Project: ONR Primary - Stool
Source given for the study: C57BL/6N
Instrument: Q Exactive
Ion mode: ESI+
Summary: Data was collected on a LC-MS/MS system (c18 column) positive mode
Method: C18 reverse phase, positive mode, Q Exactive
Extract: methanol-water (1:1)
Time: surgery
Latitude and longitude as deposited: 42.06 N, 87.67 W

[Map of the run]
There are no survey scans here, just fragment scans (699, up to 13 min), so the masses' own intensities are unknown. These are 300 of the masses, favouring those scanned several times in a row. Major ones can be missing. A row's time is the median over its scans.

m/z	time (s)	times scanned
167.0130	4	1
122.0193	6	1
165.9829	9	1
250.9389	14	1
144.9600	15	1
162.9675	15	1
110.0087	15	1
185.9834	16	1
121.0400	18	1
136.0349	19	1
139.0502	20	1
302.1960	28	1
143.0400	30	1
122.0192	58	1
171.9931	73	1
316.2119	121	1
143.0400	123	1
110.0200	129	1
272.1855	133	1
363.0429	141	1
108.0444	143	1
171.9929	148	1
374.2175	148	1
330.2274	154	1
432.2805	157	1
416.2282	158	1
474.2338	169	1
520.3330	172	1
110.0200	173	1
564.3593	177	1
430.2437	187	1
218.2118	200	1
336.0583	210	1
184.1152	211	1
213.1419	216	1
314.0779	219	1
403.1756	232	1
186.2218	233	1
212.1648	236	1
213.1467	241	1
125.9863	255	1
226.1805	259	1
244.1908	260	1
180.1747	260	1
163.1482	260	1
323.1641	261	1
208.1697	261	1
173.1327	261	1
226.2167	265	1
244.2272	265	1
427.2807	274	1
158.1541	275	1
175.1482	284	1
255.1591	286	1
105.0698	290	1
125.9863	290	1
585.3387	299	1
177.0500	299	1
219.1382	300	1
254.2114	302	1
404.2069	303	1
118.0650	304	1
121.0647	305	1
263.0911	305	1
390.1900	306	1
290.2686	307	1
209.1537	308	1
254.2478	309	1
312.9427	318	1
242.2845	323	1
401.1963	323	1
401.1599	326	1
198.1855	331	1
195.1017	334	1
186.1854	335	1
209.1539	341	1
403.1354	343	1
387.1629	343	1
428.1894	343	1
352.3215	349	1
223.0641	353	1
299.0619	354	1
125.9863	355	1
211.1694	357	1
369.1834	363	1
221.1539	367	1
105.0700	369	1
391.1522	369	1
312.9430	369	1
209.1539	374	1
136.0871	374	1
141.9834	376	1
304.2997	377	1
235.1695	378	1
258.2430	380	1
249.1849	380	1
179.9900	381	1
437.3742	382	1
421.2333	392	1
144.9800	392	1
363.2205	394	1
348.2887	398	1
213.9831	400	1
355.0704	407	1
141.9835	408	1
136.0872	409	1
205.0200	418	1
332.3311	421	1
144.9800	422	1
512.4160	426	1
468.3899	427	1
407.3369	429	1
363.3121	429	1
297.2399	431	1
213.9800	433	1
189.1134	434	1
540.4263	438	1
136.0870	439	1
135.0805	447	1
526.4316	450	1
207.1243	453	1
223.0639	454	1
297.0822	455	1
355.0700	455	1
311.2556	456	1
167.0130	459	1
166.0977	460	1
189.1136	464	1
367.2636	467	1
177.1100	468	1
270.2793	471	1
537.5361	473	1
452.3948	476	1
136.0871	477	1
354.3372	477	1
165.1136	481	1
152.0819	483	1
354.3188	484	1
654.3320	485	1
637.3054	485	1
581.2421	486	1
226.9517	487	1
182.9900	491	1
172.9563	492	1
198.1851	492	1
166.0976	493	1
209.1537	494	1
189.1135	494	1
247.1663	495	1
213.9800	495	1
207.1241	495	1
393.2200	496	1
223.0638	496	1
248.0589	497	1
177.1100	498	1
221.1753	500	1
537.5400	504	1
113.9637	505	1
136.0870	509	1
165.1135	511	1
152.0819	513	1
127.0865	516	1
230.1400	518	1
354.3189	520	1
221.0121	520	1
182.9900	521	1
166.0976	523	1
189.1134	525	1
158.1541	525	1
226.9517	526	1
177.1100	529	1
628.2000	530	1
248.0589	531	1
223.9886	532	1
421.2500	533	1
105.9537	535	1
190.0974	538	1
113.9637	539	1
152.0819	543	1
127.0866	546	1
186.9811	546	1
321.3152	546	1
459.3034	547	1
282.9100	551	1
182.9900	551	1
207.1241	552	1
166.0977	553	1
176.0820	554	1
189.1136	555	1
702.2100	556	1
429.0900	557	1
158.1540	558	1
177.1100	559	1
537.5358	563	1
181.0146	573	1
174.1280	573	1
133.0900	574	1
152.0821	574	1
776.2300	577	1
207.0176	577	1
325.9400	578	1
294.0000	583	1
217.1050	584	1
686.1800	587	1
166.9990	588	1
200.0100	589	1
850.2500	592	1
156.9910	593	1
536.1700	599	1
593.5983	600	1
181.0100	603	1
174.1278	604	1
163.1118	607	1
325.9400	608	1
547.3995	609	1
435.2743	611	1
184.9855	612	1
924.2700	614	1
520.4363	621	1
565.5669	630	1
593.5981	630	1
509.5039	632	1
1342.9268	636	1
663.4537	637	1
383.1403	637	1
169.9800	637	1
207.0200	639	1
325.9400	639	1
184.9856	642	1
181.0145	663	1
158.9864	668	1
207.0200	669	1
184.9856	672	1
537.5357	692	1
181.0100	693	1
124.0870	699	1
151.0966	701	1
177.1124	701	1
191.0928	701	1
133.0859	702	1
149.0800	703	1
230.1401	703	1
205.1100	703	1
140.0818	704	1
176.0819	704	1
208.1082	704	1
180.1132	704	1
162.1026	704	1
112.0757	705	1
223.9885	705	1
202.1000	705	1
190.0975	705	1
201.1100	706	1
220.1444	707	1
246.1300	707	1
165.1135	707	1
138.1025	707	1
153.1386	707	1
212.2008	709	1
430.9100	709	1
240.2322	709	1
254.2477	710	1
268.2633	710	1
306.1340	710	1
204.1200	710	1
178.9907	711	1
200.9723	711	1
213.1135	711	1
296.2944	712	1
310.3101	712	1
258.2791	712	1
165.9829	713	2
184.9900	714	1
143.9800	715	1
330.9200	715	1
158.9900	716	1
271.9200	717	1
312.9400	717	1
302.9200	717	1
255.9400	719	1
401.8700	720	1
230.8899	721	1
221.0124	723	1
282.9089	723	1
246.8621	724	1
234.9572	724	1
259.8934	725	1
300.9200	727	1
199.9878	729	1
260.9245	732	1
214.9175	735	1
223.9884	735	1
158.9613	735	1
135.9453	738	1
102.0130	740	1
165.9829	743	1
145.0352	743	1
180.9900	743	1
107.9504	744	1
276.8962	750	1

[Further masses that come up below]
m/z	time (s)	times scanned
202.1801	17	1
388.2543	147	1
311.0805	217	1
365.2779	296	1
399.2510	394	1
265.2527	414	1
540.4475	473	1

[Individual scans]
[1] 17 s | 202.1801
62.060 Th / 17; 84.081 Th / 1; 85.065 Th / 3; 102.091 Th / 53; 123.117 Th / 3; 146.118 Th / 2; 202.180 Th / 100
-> C11H23NO2, seen as [M+H]+. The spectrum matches 4-Hydroxy-1-(2-hydroxyethyl)-2,2,6,6-tetramethylpiperidine, CC1(C)CC(O)CC(C)(C)N1CCO (MSI level 2).
Annotated peaks:
202.180: precursor
146.118: C7H16NO2+ (C4H8 lost)
123.117: C9H15+
102.091: C5H12NO+
85.065: C5H9O+
84.081: C5H10N+ tetrahydropyridinium (piperidine type)
62.060: C2H8NO+

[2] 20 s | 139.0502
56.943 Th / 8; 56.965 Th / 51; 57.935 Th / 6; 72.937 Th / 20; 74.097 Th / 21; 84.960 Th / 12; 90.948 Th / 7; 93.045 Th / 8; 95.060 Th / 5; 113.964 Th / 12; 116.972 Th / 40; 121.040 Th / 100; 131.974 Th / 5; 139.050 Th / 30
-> [M+H]+ of C6H6N2O2; best candidate, uncertain: Urocanic acid, O=C(O)C=Cc1cnc[nH]1. Much of the strong signal is not assigned to this ion.

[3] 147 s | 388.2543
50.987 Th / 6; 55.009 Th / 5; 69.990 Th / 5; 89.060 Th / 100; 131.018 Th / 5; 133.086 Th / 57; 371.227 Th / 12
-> Likely Octaethylene glycol, OCCOCCOCCOCCOCCOCCOCCOCCO (C16H34O9, [M+NH4]+). Class: Organooxygen compounds.
Chance of each structure for C16H34O9 [M+NH4]+:
Octaethylene glycol, OCCOCCOCCOCCOCCOCCOCCOCCO (0.89)
other (0.11)
Annotated peaks:
371.227: C16H35O9+ (NH3 lost)
133.086: C6H13O3+ (piece *CCOCCOCCO)
89.060: C4H9O2+ (piece *CCOCCO)

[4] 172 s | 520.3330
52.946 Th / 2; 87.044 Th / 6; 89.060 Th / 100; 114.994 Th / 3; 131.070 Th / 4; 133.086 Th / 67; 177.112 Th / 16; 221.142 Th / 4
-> undecaethylene glycol, C22H46O12, [M+NH4]+, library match (level 2). SMILES C(COCCOCCO)OCCOCCOCCOCCOCCOCCOCCOCCO Isomers are not excluded. Belongs to Organic oxygen compounds > Organooxygen compounds.
Annotated peaks:
177.112: C8H17O4+ (piece *CCOCCOCCOCCO)
133.086: C6H13O3+ (piece *CCOCCOCCO)
131.070: C6H11O3+
89.060: C4H9O2+ (piece *CCOCCO)
87.044: C4H7O2+

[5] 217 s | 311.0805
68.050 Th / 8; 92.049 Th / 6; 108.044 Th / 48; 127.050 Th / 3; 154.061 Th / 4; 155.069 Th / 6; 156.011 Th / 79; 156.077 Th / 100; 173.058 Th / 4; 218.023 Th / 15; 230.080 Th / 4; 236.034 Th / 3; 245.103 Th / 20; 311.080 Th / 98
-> [M+H]+, C12H14N4O4S, COc1cc(NS(=O)(=O)c2ccc(N)cc2)nc(OC)n1, Sulfadimethoxine [level 2] Alternative with the same formula: Sulfadoxine (COc1ncnc(NS(=O)(=O)c2ccc(N)cc2)c1OC). Class: Benzene and substituted derivatives.
Annotated peaks:
311.080: precursor
245.103: C12H13N4O2+ (H2O2S lost)
218.023: C6H8N3O4S+ (C6H7N lost)
156.077: C6H10N3O2+
156.011: C6H6NO2S+
154.061: C6H8N3O2+
127.050: C5H7N2O2+
108.044: C6H6NO+
92.049: C6H6N+

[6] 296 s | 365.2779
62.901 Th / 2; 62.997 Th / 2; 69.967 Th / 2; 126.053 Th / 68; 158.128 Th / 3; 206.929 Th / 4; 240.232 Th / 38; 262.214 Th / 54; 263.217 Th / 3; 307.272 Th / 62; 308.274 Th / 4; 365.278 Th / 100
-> Lauramidopropyl betaine, CCCCCCCCCCCC(=O)NCCC[N+](C)(C)CC(=O)[O-] or a close isomer (C19H38N2O3, [M+Na]+). Class: Carboxylic acids and derivatives.
Annotated peaks:
365.278: precursor
307.272: C17H36N2NaO+ (C2H2O2 lost)
262.214: C15H29NNaO+
240.232: C15H30NO+
126.053: C4H9NNaO2+

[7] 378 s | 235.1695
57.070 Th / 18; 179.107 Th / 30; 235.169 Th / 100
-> Likely 3,5-Ditert-butyl-4-hydroxybenzaldehyde, CC(C)(C)c1cc(C=O)cc(C(C)(C)C)c1O (C15H22O2, [M+H]+).
Chance of each structure for C15H22O2 [M+H]+:
3,5-Ditert-butyl-4-hydroxybenzaldehyde, CC(C)(C)c1cc(C=O)cc(C(C)(C)C)c1O (0.88)
3,5-Di-tert-butylsalicylaldehyde, CC(C)(C)c1cc(C=O)c(O)c(C(C)(C)C)c1 (0.06)
other (0.06)
Annotated peaks:
235.169: precursor
179.107: C11H15O2+ (piece *c1cc(C=O)cc(C(C)(C)C)c1O)
57.070: C4H9+ (piece *C(C)(C)C)

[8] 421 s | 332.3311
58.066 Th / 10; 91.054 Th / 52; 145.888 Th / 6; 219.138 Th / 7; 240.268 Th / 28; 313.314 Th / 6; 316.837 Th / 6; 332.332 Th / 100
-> Benzyl-dimethyl-tetradecylammonium, CCCCCCCCCCCCCC[N+](C)(C)Cc1ccccc1 or a close isomer (C23H42N, [M]+). Class: Benzene and substituted derivatives.
Annotated peaks:
332.332: precursor
240.268: C16H34N+ (C7H8 lost)
91.054: C7H7+
58.066: C3H8N+

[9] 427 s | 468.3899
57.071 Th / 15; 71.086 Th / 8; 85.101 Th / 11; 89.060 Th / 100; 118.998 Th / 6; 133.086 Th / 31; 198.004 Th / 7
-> Tentatively Hexaethylene glycol monododecyl ether, CCCCCCCCCCCCOCCOCCOCCOCCOCCOCCO or a related isomer (C24H50O7, [M+NH4]+). Class: Organooxygen compounds.
Annotated peaks:
118.998: C3H3O5+
85.101: C6H13+
71.086: C5H11+
57.071: C4H9+

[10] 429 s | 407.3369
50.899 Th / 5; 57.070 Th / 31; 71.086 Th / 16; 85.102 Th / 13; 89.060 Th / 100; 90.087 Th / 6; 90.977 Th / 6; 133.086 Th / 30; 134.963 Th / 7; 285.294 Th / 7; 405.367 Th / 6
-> Likely Laureth-5, CCCCCCCCCCCCOCCOCCOCCOCCOCCO or a close isomer (C22H46O6, [M+H]+). Class: Organooxygen compounds.
Annotated peaks:
85.102: C6H13+
71.086: C5H11+
57.070: C4H9+

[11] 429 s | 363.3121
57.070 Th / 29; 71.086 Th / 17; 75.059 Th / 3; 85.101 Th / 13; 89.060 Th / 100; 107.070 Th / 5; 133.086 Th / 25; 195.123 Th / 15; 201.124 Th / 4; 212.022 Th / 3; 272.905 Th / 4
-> C20H42O5, [M+H]+: 3,6,9,12-Tetraoxatetracosan-1-ol or an isomer (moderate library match). CCCCCCCCCCCCOCCOCCOCCOCCO The spectrum does not place double bonds or branches.
Annotated peaks:
195.123: C8H19O5+
107.070: C4H11O3+
85.101: C6H13+
71.086: C5H11+
57.070: C4H9+

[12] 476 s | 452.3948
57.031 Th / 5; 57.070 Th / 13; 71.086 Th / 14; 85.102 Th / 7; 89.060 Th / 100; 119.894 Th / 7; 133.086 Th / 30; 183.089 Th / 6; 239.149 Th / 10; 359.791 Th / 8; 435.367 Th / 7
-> Tentatively CCCCCCCCCCCCCCOCCOCCOCCOCCOCCO or a related isomer (C24H50O6, [M+NH4]+). Class: Organooxygen compounds.
Annotated peaks:
435.367: C24H51O6+ (NH3 lost)
239.149: C10H23O6+
85.102: C6H13+
71.086: C5H11+
57.070: C4H9+

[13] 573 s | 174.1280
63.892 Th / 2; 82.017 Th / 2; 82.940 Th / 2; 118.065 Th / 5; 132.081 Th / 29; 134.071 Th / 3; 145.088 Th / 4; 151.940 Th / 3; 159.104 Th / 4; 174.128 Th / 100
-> [M+H]+ of C12H15N; best candidate, uncertain: 2,2,4-Trimethyl-1,2-dihydroquinoline, CC1=CC(C)(C)Nc2ccccc21.
Chance of each structure for C12H15N [M+H]+:
2,2,4-Trimethyl-1,2-dihydroquinoline, CC1=CC(C)(C)Nc2ccccc21 (0.64)
other (0.36)
Annotated peaks:
174.128: precursor
159.104: C11H13N+•
145.088: C10H11N+•
132.081: C9H10N+ (C3H6 lost)
118.065: C8H8N+ (C4H8 lost)

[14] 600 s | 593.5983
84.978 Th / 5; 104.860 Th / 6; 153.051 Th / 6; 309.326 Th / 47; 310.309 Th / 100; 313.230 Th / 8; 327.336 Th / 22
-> Likely CCCCCCCCCCCCCCCCCC(=O)NCCNC(=O)CCCCCCCCCCCCCCCCC or a close isomer (C38H76N2O2, [M+H]+). Class: Fatty Acyls.
Annotated peaks:
327.336: C20H43N2O+
310.309: C20H40NO+
309.326: C20H41N2+

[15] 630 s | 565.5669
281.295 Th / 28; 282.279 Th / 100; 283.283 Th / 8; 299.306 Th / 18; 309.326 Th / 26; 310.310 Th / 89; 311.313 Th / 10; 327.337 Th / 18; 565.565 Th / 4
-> Likely N-[2-(hexadecanoylamino)ethyl]octadecanamide, CCCCCCCCCCCCCCCCCC(=O)NCCNC(=O)CCCCCCCCCCCCCCC or a close isomer (C36H72N2O2, [M+H]+). Class: Fatty Acyls.
Annotated peaks:
565.565: precursor
327.337: C20H43N2O+
310.310: C20H40NO+
309.326: C20H41N2+
299.306: C18H39N2O+
282.279: C18H36NO+
281.295: C18H37N2+

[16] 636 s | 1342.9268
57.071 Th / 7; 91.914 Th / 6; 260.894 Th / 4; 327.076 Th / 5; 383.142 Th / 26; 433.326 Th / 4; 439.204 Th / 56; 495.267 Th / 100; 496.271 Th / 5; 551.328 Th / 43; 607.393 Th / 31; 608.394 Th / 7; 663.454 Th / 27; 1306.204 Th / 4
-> Likely Tris(2,4-di-tert-butylphenyl)phosphate, CC(C)(C)c1ccc(OP(=O)(Oc2ccc(C(C)(C)C)cc2C(C)(C)C)Oc2ccc(C(C)(C)C)cc2C(C)(C)C)c(C(C)(C)C)c1 (C42H63O4P, [2M+NH4]+). Class: Organic phosphoric acids and derivatives. Another ion of the same compound would help confirm this.
Annotated peaks:
327.076: C11H21O7P2+
57.071: C4H9+ (piece *C(C)(C)C)

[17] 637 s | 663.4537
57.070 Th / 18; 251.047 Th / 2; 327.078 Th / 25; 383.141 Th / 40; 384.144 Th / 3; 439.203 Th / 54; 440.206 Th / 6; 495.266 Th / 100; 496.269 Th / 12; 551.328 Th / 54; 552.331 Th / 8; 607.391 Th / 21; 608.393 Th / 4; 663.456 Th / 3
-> Elutes with scan 16, and the two masses fit one molecule, C42H63O4P, as [2M+NH4]+ there and [M+H]+ here. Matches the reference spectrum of Tris(2,4-di-tert-butylphenyl)phosphate. Formula C42H63O4P, ion [M+H]+, structure CC(C)(C)c1ccc(OP(=O)(Oc2ccc(C(C)(C)C)cc2C(C)(C)C)Oc2ccc(C(C)(C)C)cc2C(C)(C)C)c(C(C)(C)C)c1. Compound class: Organic acids and derivatives / Organic phosphoric acids and derivatives.
Annotated peaks:
663.456: precursor
607.391: C38H56O4P+ (C4H8 lost)
551.328: C34H48O4P+
495.266: C30H40O4P+
439.203: C26H32O4P+
383.141: C22H24O4P+
327.078: C18H16O4P+

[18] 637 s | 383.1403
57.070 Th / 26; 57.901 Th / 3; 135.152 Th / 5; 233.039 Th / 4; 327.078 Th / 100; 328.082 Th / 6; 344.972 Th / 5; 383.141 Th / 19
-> Tentatively (2-tert-butylphenyl) diphenyl phosphate, CC(C)(C)c1ccccc1OP(=O)(Oc1ccccc1)Oc1ccccc1 or a related isomer (C22H23O4P, [M+H]+).
Chance of each structure for C22H23O4P [M+H]+:
(2-tert-butylphenyl) diphenyl phosphate, CC(C)(C)c1ccccc1OP(=O)(Oc1ccccc1)Oc1ccccc1 (0.31)
(4-tert-butylphenyl) diphenyl phosphate, CC(C)(C)c1ccc(OP(=O)(Oc2ccccc2)Oc2ccccc2)cc1 (0.22)
other (0.47)
Annotated peaks:
383.141: precursor
327.078: C18H16O4P+ (C4H8 lost)
57.070: C4H9+

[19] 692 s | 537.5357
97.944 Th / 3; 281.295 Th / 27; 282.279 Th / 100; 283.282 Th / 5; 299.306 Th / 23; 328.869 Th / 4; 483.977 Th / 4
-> Tentatively N-[2-(hexadecanoylamino)ethyl]hexadecanamide, CCCCCCCCCCCCCCCC(=O)NCCNC(=O)CCCCCCCCCCCCCCC or a related isomer (C34H68N2O2, [M+H]+). Class: Fatty Acyls.
Annotated peaks:
299.306: C18H39N2O+
282.279: C18H36NO+
281.295: C18H37N2+

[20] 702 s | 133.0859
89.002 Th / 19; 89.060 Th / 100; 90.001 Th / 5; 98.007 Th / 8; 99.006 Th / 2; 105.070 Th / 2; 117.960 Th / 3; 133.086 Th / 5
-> Likely Paraldehyde, CC1OC(C)OC(C)O1 (C6H12O3, [M+H]+).
Chance of each structure for C6H12O3 [M+H]+:
Paraldehyde, CC1OC(C)OC(C)O1 (0.71)
9-Crown-3, C1COCCOCCO1 (0.08)
other (0.21)
Annotated peaks:
133.086: precursor
89.060: C4H9O2+ (C2H4O lost)

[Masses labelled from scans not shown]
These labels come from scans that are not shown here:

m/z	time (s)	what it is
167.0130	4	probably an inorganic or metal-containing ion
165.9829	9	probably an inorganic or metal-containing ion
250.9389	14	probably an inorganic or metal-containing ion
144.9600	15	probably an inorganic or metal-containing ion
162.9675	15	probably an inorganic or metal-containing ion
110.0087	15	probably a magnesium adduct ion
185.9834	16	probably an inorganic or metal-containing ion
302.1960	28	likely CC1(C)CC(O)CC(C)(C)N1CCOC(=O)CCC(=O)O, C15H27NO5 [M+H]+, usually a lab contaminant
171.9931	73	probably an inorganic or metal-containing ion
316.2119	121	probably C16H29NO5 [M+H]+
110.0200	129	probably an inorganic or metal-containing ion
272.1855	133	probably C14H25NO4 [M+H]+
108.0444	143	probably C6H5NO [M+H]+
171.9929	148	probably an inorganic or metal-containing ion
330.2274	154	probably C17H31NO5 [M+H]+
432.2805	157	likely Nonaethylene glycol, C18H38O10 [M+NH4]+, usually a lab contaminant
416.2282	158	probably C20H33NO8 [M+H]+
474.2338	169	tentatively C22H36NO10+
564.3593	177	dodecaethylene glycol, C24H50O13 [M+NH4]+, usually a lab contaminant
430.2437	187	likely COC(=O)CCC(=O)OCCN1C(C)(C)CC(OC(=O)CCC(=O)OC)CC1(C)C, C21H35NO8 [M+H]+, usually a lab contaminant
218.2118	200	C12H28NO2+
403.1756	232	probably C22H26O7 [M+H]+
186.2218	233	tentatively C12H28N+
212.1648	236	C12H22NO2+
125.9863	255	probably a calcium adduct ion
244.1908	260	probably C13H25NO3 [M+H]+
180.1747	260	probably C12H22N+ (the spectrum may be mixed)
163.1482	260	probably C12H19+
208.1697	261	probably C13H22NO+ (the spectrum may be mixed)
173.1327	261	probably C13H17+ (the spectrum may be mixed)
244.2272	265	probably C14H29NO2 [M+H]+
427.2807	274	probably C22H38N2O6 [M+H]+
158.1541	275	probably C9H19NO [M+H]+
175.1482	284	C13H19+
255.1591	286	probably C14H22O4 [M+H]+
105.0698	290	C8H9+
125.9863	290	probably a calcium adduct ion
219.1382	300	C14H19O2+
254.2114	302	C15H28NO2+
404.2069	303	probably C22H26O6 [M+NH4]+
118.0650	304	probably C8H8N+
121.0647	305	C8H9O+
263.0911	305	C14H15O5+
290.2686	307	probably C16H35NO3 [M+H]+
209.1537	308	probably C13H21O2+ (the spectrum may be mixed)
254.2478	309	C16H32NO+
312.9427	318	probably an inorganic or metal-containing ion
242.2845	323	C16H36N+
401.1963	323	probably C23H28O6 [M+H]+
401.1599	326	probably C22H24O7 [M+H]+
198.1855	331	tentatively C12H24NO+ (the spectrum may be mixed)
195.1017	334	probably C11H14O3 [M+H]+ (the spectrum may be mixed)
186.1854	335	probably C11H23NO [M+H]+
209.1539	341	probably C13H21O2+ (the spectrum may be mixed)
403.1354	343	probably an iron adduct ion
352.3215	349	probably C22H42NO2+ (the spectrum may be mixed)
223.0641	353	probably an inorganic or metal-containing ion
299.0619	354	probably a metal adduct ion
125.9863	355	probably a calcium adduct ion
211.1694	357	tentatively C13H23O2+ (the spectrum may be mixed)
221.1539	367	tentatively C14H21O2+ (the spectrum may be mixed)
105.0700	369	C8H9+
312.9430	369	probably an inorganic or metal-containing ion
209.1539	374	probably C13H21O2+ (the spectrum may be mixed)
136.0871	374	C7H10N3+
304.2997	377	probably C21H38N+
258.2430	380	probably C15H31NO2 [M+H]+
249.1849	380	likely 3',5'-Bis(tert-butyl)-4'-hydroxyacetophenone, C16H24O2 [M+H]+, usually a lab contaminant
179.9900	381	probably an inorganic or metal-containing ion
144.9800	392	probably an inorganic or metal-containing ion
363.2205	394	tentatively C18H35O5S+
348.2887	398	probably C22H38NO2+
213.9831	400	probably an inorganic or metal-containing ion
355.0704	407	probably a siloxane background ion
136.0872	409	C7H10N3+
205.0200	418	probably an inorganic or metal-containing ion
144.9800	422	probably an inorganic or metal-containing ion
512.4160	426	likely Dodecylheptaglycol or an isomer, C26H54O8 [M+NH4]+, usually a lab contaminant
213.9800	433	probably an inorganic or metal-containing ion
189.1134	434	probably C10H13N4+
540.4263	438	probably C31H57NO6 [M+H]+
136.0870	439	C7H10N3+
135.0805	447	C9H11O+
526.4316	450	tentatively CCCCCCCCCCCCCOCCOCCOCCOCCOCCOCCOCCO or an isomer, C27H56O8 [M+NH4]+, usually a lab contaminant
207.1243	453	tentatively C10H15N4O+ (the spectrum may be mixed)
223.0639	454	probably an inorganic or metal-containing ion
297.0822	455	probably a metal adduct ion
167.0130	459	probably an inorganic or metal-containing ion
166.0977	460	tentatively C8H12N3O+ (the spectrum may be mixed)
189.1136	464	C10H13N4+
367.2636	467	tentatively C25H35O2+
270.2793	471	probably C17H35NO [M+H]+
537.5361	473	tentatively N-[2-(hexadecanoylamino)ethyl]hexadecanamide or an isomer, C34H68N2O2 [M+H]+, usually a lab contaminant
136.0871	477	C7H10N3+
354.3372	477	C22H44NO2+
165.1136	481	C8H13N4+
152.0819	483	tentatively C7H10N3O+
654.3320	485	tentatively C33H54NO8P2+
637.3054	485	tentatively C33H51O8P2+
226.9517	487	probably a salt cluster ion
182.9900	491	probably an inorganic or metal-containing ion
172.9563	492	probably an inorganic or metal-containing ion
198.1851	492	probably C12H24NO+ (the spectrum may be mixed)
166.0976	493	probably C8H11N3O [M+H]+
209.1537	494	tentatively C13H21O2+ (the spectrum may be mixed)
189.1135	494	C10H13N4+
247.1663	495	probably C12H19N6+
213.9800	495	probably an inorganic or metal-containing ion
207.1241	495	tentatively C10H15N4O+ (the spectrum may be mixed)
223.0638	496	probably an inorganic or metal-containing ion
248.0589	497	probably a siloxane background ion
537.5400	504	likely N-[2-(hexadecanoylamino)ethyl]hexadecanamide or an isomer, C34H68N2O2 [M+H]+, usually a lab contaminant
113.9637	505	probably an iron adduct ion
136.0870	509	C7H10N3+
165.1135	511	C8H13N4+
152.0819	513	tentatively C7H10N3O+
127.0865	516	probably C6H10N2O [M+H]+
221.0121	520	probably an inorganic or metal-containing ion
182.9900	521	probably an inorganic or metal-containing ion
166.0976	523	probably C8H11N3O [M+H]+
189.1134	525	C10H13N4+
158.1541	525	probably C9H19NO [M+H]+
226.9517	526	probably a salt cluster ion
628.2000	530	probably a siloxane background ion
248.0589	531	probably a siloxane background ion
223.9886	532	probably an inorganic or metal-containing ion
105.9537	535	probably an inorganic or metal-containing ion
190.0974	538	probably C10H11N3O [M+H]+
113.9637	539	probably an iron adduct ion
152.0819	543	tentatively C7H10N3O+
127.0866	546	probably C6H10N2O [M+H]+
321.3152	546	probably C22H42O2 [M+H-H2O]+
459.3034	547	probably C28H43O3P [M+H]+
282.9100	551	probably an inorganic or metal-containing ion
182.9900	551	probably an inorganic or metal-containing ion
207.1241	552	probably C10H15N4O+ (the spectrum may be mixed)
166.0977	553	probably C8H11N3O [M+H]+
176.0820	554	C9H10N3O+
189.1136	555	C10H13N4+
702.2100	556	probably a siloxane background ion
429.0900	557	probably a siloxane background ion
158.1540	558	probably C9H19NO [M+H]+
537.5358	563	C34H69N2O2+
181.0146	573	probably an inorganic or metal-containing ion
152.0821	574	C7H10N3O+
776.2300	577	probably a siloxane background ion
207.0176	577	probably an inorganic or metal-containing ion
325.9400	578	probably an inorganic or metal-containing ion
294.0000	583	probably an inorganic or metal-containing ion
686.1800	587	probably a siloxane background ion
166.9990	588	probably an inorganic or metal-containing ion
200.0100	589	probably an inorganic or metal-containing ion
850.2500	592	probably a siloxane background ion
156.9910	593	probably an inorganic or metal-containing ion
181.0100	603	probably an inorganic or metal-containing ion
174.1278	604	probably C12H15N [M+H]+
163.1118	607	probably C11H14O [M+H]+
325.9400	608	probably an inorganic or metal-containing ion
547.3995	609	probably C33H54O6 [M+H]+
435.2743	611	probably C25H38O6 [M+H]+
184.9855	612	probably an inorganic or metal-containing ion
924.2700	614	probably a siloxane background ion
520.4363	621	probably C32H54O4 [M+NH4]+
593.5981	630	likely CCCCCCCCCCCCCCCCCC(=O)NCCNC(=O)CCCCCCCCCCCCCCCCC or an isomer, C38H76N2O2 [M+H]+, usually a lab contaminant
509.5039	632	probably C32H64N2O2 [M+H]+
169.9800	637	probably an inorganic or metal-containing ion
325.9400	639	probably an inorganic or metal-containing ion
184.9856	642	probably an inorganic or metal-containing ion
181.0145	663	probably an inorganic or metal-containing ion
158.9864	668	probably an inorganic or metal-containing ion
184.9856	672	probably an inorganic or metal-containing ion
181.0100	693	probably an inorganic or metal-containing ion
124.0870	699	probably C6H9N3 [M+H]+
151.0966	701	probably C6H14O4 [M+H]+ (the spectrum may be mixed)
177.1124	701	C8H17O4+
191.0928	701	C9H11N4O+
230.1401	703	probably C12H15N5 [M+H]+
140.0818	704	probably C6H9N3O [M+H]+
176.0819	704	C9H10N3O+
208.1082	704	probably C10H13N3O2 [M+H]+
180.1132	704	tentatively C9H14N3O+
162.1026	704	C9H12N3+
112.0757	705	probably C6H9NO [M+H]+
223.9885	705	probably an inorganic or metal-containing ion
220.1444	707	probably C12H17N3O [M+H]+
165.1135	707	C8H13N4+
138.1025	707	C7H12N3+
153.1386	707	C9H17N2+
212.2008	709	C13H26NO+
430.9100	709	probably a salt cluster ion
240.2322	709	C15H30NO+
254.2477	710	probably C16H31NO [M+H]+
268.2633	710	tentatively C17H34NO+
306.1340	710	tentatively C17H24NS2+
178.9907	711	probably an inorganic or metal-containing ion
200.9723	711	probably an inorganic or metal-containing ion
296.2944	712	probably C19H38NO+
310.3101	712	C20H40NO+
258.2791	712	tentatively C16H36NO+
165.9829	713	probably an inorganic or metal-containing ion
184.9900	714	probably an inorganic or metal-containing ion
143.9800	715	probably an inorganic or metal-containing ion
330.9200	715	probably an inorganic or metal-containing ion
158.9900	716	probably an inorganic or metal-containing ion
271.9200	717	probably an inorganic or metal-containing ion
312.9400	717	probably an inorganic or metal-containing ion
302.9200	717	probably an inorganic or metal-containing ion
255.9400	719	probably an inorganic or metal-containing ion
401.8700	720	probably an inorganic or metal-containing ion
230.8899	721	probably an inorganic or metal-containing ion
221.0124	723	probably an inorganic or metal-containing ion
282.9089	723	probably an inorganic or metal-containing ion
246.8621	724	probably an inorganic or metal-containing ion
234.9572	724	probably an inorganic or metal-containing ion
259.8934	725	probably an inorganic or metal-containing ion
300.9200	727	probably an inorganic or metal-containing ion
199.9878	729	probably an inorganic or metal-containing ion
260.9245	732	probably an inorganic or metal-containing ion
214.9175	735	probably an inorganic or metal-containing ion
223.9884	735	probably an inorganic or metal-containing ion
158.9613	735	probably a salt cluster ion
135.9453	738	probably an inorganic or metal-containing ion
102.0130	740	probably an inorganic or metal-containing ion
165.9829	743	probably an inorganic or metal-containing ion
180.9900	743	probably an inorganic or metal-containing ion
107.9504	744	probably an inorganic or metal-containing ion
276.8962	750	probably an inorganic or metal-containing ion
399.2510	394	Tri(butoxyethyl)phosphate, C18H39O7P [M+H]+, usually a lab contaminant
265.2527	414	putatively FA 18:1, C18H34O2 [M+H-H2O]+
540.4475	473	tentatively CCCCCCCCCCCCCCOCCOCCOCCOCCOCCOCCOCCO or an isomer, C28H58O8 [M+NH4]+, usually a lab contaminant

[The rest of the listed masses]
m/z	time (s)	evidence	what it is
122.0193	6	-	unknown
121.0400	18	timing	probably [M+H-H2O]+ of the molecule that gives 139.0502 (tentatively Urocanic acid)
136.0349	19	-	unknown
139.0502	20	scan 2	tentatively Urocanic acid, C6H6N2O2 [M+H]+ (the spectrum may be mixed)
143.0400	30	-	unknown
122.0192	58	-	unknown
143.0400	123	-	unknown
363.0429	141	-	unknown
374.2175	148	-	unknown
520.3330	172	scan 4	putatively undecaethylene glycol, C22H46O12 [M+NH4]+, usually a lab contaminant
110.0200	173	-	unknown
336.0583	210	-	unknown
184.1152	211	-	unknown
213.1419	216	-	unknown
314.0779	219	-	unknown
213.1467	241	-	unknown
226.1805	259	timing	probably [M+H-H2O]+ of the molecule that gives 244.1908 (C13H25NO3)
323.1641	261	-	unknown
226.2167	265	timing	probably [M+H-H2O]+ of the molecule that gives 244.2272 (C14H29NO2)
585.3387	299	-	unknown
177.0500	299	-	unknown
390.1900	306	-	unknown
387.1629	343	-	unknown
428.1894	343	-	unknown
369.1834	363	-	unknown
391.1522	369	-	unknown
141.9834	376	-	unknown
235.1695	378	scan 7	likely 3,5-Ditert-butyl-4-hydroxybenzaldehyde, C15H22O2 [M+H]+, usually a lab contaminant
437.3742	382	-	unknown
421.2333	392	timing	probably [M+Na]+ of the molecule that gives 399.2510 (Tri(butoxyethyl)phosphate), usually a lab contaminant
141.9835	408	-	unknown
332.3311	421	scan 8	Benzyl-dimethyl-tetradecylammonium or an isomer, C23H42N [M]+, usually a lab contaminant
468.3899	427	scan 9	tentatively Hexaethylene glycol monododecyl ether or an isomer, C24H50O7 [M+NH4]+, usually a lab contaminant
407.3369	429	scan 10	likely Laureth-5 or an isomer, C22H46O6 [M+H]+, usually a lab contaminant
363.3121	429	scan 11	tentatively 3,6,9,12-Tetraoxatetracosan-1-ol or an isomer, C20H42O5 [M+H]+, usually a lab contaminant
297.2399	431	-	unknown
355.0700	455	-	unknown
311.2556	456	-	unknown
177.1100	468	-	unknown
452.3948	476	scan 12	tentatively CCCCCCCCCCCCCCOCCOCCOCCOCCOCCO or an isomer, C24H50O6 [M+NH4]+, usually a lab contaminant
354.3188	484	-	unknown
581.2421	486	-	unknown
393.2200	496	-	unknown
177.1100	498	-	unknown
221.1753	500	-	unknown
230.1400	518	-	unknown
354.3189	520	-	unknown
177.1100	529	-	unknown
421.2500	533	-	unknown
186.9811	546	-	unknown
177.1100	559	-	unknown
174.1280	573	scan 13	tentatively 2,2,4-Trimethyl-1,2-dihydroquinoline, C12H15N [M+H]+, usually a lab contaminant
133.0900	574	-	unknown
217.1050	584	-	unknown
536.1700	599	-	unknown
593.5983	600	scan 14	likely CCCCCCCCCCCCCCCCCC(=O)NCCNC(=O)CCCCCCCCCCCCCCCCC or an isomer, C38H76N2O2 [M+H]+, usually a lab contaminant
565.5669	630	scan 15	likely N-[2-(hexadecanoylamino)ethyl]octadecanamide or an isomer, C36H72N2O2 [M+H]+, usually a lab contaminant
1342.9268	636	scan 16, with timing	probably [2M+NH4]+ of the molecule that gives 663.4537 (putatively Tris(2,4-di-tert-butylphenyl)phosphate), usually a lab contaminant
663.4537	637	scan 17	putatively Tris(2,4-di-tert-butylphenyl)phosphate, C42H63O4P [M+H]+, usually a lab contaminant
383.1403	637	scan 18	tentatively (2-tert-butylphenyl) diphenyl phosphate or an isomer, C22H23O4P [M+H]+, usually a lab contaminant
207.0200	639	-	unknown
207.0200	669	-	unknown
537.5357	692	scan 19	tentatively N-[2-(hexadecanoylamino)ethyl]hexadecanamide or an isomer, C34H68N2O2 [M+H]+, usually a lab contaminant
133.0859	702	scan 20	likely Paraldehyde, C6H12O3 [M+H]+
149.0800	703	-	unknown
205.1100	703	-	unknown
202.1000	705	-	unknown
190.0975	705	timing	probably [M+H-H2O]+ of the molecule that gives 208.1082 (C10H13N3O2)
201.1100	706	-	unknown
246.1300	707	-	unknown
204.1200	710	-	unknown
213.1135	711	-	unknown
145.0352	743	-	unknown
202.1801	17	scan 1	putatively 4-Hydroxy-1-(2-hydroxyethyl)-2,2,6,6-tetramethylpiperidine, C11H23NO2 [M+H]+, usually a lab contaminant
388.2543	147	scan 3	likely Octaethylene glycol, C16H34O9 [M+NH4]+, usually a lab contaminant
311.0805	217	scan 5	putatively Sulfadimethoxine or an isomer, C12H14N4O4S [M+H]+, often an added standard
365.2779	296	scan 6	Lauramidopropyl betaine or an isomer, C19H38N2O3 [M+Na]+, usually a lab contaminant

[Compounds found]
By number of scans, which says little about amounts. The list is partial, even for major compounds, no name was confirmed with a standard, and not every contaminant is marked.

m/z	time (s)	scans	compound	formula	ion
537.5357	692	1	tentatively N-[2-(hexadecanoylamino)ethyl]hexadecanamide or an isomer, usually a lab contaminant	C34H68N2O2	[M+H]+
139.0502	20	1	tentatively Urocanic acid (the spectrum may be mixed)	C6H6N2O2	[M+H]+
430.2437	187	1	likely COC(=O)CCC(=O)OCCN1C(C)(C)CC(OC(=O)CCC(=O)OC)CC1(C)C, usually a lab contaminant	C21H35NO8	[M+H]+
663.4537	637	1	putatively Tris(2,4-di-tert-butylphenyl)phosphate, usually a lab contaminant	C42H63O4P	[M+H]+
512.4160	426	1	likely Dodecylheptaglycol or an isomer, usually a lab contaminant	C26H54O8	[M+NH4]+
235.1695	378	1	likely 3,5-Ditert-butyl-4-hydroxybenzaldehyde, usually a lab contaminant	C15H22O2	[M+H]+
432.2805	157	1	likely Nonaethylene glycol, usually a lab contaminant	C18H38O10	[M+NH4]+
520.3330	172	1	putatively undecaethylene glycol, usually a lab contaminant	C22H46O12	[M+NH4]+
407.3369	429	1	likely Laureth-5 or an isomer, usually a lab contaminant	C22H46O6	[M+H]+
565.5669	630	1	likely N-[2-(hexadecanoylamino)ethyl]octadecanamide or an isomer, usually a lab contaminant	C36H72N2O2	[M+H]+
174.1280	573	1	tentatively 2,2,4-Trimethyl-1,2-dihydroquinoline, usually a lab contaminant	C12H15N	[M+H]+
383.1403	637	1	tentatively (2-tert-butylphenyl) diphenyl phosphate or an isomer, usually a lab contaminant	C22H23O4P	[M+H]+
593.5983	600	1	likely CCCCCCCCCCCCCCCCCC(=O)NCCNC(=O)CCCCCCCCCCCCCCCCC or an isomer, usually a lab contaminant	C38H76N2O2	[M+H]+
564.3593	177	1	dodecaethylene glycol, usually a lab contaminant	C24H50O13	[M+NH4]+
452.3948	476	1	tentatively CCCCCCCCCCCCCCOCCOCCOCCOCCOCCO or an isomer, usually a lab contaminant	C24H50O6	[M+NH4]+
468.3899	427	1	tentatively Hexaethylene glycol monododecyl ether or an isomer, usually a lab contaminant	C24H50O7	[M+NH4]+
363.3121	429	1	tentatively 3,6,9,12-Tetraoxatetracosan-1-ol or an isomer, usually a lab contaminant	C20H42O5	[M+H]+
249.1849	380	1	likely 3',5'-Bis(tert-butyl)-4'-hydroxyacetophenone, usually a lab contaminant	C16H24O2	[M+H]+
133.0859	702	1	likely Paraldehyde	C6H12O3	[M+H]+
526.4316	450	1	tentatively CCCCCCCCCCCCCOCCOCCOCCOCCOCCOCCOCCO or an isomer, usually a lab contaminant	C27H56O8	[M+NH4]+
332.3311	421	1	Benzyl-dimethyl-tetradecylammonium or an isomer, usually a lab contaminant	C23H42N	[M]+
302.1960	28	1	likely CC1(C)CC(O)CC(C)(C)N1CCOC(=O)CCC(=O)O, usually a lab contaminant	C15H27NO5	[M+H]+
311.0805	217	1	putatively Sulfadimethoxine or an isomer, often an added standard	C12H14N4O4S	[M+H]+
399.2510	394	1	Tri(butoxyethyl)phosphate, usually a lab contaminant	C18H39O7P	[M+H]+
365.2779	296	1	Lauramidopropyl betaine or an isomer, usually a lab contaminant	C19H38N2O3	[M+Na]+
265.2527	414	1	putatively FA 18:1	C18H34O2	[M+H-H2O]+
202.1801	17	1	putatively 4-Hydroxy-1-(2-hydroxyethyl)-2,2,6,6-tetramethylpiperidine, usually a lab contaminant	C11H23NO2	[M+H]+
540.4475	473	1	tentatively CCCCCCCCCCCCCCOCCOCCOCCOCCOCCOCCOCCO or an isomer, usually a lab contaminant	C28H58O8	[M+NH4]+
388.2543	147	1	likely Octaethylene glycol, usually a lab contaminant	C16H34O9	[M+NH4]+